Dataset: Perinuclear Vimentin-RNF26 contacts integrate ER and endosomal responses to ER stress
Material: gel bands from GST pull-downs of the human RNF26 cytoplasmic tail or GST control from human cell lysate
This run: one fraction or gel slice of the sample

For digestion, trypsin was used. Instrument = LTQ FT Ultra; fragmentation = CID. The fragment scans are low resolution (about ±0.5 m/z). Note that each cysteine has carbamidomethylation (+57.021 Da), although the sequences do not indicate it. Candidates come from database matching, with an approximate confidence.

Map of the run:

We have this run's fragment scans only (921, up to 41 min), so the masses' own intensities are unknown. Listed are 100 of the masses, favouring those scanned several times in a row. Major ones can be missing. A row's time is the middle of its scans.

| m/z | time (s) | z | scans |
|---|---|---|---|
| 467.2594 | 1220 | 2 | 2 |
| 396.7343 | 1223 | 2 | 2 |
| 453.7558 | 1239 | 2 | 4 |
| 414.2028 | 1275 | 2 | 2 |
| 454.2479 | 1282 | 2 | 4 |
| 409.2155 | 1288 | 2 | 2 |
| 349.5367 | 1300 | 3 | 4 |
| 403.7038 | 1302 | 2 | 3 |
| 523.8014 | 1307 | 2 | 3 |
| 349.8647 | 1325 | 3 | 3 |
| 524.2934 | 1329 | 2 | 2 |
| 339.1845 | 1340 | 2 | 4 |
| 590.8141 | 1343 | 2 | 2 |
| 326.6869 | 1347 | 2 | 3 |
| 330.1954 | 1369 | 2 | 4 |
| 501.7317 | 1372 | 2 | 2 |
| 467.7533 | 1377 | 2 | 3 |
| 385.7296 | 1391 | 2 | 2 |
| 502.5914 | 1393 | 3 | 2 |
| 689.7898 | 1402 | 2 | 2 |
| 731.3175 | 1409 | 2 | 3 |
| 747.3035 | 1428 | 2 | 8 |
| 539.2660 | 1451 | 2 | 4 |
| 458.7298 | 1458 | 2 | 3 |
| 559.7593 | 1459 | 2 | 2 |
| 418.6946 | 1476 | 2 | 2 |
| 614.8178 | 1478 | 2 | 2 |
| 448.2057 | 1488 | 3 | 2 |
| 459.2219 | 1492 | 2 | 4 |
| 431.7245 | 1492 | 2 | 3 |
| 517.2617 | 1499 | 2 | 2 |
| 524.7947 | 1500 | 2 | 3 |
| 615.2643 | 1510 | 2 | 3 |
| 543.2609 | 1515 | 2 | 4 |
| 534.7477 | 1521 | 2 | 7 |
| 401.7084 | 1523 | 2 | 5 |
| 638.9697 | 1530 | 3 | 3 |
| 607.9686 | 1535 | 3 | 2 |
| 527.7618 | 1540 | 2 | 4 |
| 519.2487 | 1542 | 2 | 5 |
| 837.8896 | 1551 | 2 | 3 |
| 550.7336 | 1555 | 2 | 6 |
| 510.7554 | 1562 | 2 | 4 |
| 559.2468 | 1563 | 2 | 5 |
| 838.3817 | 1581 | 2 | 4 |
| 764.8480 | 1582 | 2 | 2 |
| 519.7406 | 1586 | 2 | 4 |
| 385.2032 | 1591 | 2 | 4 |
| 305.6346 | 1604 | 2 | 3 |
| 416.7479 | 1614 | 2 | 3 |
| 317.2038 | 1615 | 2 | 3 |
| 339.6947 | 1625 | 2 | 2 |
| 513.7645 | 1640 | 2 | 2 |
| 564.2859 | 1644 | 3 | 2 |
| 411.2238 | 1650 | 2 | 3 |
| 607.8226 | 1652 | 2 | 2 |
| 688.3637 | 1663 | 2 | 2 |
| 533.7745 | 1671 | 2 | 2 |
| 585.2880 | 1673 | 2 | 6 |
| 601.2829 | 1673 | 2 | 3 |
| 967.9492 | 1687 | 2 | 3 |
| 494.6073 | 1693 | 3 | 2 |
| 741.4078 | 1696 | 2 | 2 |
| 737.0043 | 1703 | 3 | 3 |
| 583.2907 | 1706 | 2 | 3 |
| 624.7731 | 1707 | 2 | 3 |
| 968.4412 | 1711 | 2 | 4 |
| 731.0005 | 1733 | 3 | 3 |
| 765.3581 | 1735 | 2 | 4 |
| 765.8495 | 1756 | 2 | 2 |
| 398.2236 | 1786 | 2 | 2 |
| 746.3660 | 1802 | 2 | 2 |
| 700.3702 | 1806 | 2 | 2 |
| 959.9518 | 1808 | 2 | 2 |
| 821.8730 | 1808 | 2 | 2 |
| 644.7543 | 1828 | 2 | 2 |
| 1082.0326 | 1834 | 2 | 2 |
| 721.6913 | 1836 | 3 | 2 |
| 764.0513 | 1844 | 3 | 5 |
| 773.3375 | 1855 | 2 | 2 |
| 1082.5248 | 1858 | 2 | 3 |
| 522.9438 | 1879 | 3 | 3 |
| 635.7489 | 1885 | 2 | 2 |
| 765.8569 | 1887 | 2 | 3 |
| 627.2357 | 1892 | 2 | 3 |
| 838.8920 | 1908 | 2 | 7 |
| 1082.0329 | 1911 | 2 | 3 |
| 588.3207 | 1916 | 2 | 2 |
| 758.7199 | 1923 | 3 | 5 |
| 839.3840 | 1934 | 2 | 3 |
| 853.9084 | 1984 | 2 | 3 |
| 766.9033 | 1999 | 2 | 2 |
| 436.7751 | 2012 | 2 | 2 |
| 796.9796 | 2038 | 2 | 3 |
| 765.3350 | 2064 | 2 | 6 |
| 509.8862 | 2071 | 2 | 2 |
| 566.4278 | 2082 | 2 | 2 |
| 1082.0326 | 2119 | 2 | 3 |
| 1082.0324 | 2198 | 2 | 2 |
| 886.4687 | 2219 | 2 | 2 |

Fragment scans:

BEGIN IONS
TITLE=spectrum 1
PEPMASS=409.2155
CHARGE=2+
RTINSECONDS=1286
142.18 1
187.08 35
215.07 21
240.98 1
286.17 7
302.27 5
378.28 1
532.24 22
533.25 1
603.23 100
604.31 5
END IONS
Marked peaks: y4 (532.24) | y5 (603.23) | y5++ (302.27) | b2 (215.07) | b3 (286.17) | a2 (187.08) | y4 isotope (533.25) | y5 isotope (604.31)
Candidates, best first:
1. TIAPCQK	leaning, 70%

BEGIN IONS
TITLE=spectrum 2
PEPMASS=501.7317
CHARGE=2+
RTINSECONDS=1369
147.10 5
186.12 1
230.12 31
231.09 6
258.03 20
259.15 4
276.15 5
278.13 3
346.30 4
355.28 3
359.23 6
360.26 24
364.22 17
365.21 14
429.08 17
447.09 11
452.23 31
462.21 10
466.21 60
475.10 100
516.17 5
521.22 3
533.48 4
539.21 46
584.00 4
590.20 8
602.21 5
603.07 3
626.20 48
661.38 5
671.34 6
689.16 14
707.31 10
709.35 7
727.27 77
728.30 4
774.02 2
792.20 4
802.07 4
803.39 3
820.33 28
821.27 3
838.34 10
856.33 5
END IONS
Marked peaks: y1 (147.10) | y2 (278.13) | y4 (452.23) | y5 (539.21) | y6 (626.20) | y7 (727.27) | y7++ (364.22) | b2 (276.15) | y5-H2O (521.22) | y7-H2O (709.35) | b2-H2O (258.03) | b3-H2O (359.23) | b3-NH3 (360.26) | b4-NH3 (447.09) | b7-H2O (707.31) | b8-H2O (838.34) | y7 isotope (728.30)
Candidates, best first:
1. QFTSSSSMK	confident, 99%

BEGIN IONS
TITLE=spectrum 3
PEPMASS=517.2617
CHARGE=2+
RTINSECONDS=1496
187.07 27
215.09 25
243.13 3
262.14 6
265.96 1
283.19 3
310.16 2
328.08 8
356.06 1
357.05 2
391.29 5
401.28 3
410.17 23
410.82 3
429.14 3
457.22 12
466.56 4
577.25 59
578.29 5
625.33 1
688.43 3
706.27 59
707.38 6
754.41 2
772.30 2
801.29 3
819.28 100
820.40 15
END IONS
Marked peaks: y2 (262.14) | y3 (391.29) | y5 (577.25) | y6 (706.27) | y7 (819.28) | y7++ (410.17) | b2 (215.09) | b3 (328.08) | b4 (457.22) | b7 (772.30) | y7-H2O (801.29) | y7-H2O++ (401.28) | b3-H2O (310.16) | b6-H2O (625.33) | b7-H2O (754.41) | a2 (187.07) | a4 (429.14) | y5 isotope (578.29) | y6 isotope (707.38) | y7 isotope (820.40)
Candidates, best first:
1. TLLEGEESR	confident, 99%

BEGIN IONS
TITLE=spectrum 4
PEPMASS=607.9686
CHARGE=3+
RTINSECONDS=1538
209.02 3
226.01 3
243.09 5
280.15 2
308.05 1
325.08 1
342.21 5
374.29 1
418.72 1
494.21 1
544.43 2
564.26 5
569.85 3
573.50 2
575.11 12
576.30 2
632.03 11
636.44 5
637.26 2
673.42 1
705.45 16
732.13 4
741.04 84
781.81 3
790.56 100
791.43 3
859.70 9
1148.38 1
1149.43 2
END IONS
Marked peaks: y3 (374.29) | y5 (636.44) | y10++ (575.11) | y11++ (632.03) | y12++ (705.45) | y13++ (741.04) | y14++ (790.56) | b2 (243.09) | b3 (342.21) | y13-H2O++ (732.13) | b2-NH3 (226.01) | y5 isotope (637.26)
Candidates, best first:
1. NQVAM[+15.9949]NPTNTVFDAKR	confident, 99%

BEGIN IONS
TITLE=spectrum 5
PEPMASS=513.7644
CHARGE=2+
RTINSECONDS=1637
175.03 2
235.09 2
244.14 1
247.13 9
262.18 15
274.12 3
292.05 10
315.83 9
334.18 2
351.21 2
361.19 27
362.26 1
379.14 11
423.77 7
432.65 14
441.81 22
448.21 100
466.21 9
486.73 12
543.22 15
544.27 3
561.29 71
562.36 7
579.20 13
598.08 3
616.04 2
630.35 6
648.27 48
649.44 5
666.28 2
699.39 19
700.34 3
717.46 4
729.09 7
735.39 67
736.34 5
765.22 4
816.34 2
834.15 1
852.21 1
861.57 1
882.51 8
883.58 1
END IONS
Marked peaks: y1 (175.03) | y2 (262.18) | y3 (361.19) | y4 (448.21) | y5 (561.29) | y6 (648.27) | y7 (735.39) | y8 (882.51) | y8++ (441.81) | b3 (292.05) | b4 (379.14) | b5 (466.21) | b6 (579.20) | b7 (666.28) | b8 (765.22) | y5-H2O (543.22) | y6-H2O (630.35) | y6-H2O++ (315.83) | y7-H2O (717.46) | b3-H2O (274.12) | y3 isotope (362.26) | y5 isotope (562.36) | y6 isotope (649.44) | y7 isotope (736.34) | y8 isotope (883.58)
Candidates, best first:
1. SGFSSISVSR	confident, 99%

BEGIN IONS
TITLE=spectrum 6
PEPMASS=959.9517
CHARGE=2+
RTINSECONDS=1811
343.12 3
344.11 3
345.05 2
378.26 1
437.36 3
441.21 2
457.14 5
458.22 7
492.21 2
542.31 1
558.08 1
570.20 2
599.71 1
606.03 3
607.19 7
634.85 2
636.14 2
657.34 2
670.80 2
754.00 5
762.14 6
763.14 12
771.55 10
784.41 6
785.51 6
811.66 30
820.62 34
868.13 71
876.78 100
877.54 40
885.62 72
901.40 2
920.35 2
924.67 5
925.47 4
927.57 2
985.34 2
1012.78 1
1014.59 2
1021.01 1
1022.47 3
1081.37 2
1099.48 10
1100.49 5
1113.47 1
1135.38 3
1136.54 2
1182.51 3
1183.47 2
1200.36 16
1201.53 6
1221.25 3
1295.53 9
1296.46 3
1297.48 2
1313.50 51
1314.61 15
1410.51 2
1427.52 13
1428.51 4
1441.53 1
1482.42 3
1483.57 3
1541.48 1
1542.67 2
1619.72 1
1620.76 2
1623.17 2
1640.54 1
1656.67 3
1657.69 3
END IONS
Marked peaks: y5 (606.03) | y7 (820.62) | y10 (1135.38) | y13 (1482.42) | b4 (437.36) | b7 (784.41) | b10 (1099.48) | b11 (1200.36) | b12 (1313.50) | b13 (1427.52) | b14++ (771.55) | b15 (1656.67) | b16++ (885.62) | b11-H2O (1182.51) | b12-H2O (1295.53) | b13-NH3 (1410.51) | b10 isotope (1100.49) | y10 isotope (1136.54) | b11 isotope (1201.53) | b12 isotope (1314.61) | b13 isotope (1428.51) | y13 isotope (1483.57) | b15 isotope (1657.69)
Candidates, best first:
1. SIVHPSYNSNTLNNDIM	confident, 99%

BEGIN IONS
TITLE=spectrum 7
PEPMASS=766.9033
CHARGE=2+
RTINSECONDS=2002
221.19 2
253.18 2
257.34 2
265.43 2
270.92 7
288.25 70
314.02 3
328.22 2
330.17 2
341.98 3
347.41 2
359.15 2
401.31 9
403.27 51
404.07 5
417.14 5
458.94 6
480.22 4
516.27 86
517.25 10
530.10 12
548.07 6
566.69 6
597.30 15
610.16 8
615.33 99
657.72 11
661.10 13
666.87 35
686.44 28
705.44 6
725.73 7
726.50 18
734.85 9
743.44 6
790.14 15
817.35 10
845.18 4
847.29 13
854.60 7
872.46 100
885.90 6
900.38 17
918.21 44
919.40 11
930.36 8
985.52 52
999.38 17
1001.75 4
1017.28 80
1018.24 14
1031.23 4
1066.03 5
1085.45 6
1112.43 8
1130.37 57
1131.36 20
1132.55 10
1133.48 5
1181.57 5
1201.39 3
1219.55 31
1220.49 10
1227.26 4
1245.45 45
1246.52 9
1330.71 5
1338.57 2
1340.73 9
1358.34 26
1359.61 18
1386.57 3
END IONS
Marked peaks: y2 (288.25) | y3 (403.27) | y4 (516.27) | y5 (615.33) | y6 (686.44) | y7 (743.44) | y8 (872.46) | y9 (985.52) | y10++ (566.69) | y11 (1219.55) | y11++ (610.16) | y12++ (666.87) | b3 (314.02) | b4 (401.31) | b5 (548.07) | b6 (661.10) | b7 (790.14) | b8 (847.29) | b9 (918.21) | b10 (1017.28) | b11 (1130.37) | b12 (1245.45) | y5-H2O (597.30) | y11-H2O (1201.39) | y12-H2O++ (657.72) | b5-H2O (530.10) | b9-H2O (900.38) | b10-H2O (999.38) | b11-H2O (1112.43) | b13-H2O (1340.73) | y3 isotope (404.07) | y4 isotope (517.25) | b9 isotope (919.40) | b10 isotope (1018.24) | b11 isotope (1131.36) | y11 isotope (1220.49) | b12 isotope (1246.52)
Candidates, best first:
1. AEISM[+15.9949]LEGAVLDIR	confident, 99%

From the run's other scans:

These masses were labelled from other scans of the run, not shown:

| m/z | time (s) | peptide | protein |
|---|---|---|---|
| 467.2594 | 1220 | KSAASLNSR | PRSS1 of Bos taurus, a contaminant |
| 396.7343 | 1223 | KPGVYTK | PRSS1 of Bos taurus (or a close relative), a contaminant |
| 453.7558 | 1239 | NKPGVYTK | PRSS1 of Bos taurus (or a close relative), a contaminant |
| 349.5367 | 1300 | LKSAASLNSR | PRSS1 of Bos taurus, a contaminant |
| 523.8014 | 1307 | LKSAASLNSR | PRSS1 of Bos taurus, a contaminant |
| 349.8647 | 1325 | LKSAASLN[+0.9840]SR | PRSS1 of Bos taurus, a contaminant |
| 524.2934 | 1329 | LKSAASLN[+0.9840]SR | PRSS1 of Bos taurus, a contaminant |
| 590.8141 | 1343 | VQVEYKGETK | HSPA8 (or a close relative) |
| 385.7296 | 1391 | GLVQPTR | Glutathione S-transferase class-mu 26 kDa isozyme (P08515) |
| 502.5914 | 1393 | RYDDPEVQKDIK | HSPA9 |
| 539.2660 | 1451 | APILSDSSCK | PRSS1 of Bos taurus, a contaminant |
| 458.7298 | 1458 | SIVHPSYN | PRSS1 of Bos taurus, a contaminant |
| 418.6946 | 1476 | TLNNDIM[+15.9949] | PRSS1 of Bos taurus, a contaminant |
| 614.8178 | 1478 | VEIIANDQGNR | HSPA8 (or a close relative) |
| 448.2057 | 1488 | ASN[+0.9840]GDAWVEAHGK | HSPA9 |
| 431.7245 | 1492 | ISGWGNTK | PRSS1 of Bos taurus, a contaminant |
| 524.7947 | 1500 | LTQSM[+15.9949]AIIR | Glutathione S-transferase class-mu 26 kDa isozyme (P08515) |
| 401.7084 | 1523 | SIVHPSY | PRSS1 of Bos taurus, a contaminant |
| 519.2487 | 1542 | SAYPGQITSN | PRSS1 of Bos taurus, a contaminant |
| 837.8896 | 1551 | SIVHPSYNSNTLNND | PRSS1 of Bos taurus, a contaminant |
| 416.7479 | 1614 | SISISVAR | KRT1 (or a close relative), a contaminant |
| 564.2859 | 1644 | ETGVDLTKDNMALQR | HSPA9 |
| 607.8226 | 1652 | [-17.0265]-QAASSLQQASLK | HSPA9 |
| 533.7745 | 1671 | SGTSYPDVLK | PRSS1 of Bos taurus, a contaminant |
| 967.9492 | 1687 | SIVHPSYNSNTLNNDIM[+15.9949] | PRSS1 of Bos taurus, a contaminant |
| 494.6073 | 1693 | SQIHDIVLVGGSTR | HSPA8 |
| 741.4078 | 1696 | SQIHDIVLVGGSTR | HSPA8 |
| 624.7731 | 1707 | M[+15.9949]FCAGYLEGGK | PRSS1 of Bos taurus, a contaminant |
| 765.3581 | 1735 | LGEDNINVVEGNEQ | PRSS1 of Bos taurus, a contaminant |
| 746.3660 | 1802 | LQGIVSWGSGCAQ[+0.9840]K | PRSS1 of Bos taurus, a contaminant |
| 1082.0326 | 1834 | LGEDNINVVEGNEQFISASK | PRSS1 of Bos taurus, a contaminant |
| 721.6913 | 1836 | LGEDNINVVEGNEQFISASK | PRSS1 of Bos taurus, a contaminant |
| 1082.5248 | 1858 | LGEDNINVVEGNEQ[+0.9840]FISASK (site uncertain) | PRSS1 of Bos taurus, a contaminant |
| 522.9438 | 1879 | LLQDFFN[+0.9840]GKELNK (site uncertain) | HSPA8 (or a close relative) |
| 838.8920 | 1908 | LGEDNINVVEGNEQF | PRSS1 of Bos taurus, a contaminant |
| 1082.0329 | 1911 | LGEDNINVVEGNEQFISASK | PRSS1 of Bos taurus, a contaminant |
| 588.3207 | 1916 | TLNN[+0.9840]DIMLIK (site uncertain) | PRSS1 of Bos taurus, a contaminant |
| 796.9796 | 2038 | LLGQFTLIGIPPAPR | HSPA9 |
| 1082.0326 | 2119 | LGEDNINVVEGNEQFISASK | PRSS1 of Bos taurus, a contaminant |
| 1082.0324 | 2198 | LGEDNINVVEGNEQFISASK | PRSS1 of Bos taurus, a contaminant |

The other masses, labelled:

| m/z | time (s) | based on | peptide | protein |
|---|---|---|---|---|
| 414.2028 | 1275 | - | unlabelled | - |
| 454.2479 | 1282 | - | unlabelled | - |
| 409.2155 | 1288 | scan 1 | TIAPCQK (uncertain) | HSPA9, if the peptide is right |
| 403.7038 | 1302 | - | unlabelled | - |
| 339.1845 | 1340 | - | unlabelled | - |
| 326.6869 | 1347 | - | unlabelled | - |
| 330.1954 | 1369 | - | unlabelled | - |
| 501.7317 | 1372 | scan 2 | QFTSSSSMK | KRT16 (or a close relative), a contaminant |
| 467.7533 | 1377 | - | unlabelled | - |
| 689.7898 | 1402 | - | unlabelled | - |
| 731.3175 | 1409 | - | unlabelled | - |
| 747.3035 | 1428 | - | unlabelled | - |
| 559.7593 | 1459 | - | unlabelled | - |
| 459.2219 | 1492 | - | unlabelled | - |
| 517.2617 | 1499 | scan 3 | TLLEGEESR | KRT1 (or a close relative), a contaminant |
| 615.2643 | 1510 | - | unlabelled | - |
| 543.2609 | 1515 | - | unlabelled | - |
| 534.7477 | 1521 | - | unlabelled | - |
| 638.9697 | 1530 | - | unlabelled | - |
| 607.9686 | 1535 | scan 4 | NQVAM[+15.9949]NPTNTVFDAKR | HSPA8 |
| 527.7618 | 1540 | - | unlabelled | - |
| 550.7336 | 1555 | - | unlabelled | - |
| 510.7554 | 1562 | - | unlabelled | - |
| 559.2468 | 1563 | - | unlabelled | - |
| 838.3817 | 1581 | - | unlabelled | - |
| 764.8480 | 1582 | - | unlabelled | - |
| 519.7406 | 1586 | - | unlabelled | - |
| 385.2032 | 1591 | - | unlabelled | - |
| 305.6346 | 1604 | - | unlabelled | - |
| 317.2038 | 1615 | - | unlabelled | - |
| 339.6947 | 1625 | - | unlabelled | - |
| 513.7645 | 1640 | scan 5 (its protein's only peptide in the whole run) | SGFSSISVSR | KRT6C (or a close relative), a contaminant (rests on one peptide) |
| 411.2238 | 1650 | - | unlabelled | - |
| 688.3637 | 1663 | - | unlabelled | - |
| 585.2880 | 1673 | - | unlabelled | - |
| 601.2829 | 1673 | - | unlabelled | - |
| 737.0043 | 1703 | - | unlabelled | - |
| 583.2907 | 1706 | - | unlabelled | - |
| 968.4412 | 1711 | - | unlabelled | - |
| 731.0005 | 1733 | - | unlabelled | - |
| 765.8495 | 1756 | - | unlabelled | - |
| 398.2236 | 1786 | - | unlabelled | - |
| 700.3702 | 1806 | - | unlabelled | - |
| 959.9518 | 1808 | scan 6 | SIVHPSYNSNTLNNDIM | PRSS1 of Bos taurus, a contaminant |
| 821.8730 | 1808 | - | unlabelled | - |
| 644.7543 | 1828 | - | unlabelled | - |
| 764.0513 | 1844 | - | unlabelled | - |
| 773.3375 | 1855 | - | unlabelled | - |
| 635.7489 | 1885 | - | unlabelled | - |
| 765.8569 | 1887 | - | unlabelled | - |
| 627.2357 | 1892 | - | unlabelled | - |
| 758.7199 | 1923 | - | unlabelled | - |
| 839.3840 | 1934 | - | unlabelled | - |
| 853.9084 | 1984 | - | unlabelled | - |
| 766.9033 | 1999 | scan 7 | AEISM[+15.9949]LEGAVLDIR | Glutathione S-transferase class-mu 26 kDa isozyme (P08515) |
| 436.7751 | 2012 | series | probably an ethoxylated polymer, one of a series 44.026 Da apart in neutral mass | - |
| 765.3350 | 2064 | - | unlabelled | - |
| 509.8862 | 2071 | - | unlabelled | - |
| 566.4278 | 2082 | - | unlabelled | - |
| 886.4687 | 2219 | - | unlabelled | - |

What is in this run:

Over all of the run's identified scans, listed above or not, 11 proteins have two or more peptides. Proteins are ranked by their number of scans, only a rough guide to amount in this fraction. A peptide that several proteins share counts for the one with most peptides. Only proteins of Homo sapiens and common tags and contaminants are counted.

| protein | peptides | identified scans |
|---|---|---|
| Serine protease 1 (PRSS1, P00760, Bos taurus), a common contaminant | 48 | 160 |
| Heat shock cognate 71 kDa protein (HSPA8, P11142) | 30 | 67 |
| Stress-70 protein, mitochondrial (HSPA9, P38646) | 27 | 40 |
| Keratin, type II cytoskeletal 1 (KRT1, P04264), a common contaminant | 13 | 20 |
| Glutathione S-transferase class-mu 26 kDa isozyme (P08515, Schistosoma japonicum) | 9 | 18 |
| Keratin, type I cytoskeletal 10 (KRT10, P13645), a common contaminant | 7 | 9 |
| Keratin, type I cytoskeletal 9 (KRT9, P35527), a common contaminant | 7 | 8 |
| Keratin, type I cytoskeletal 16 (KRT16, P08779), a common contaminant | 4 | 8 |
| Keratin, type II cytoskeletal 6A (KRT6A, P02538), a common contaminant | 7 | 7 |
| Chymotrypsinogen A (P00766, Bos taurus), a common contaminant | 3 | 3 |
| Glutathione S-transferase P (GSTP1, P09211) | 2 | 2 |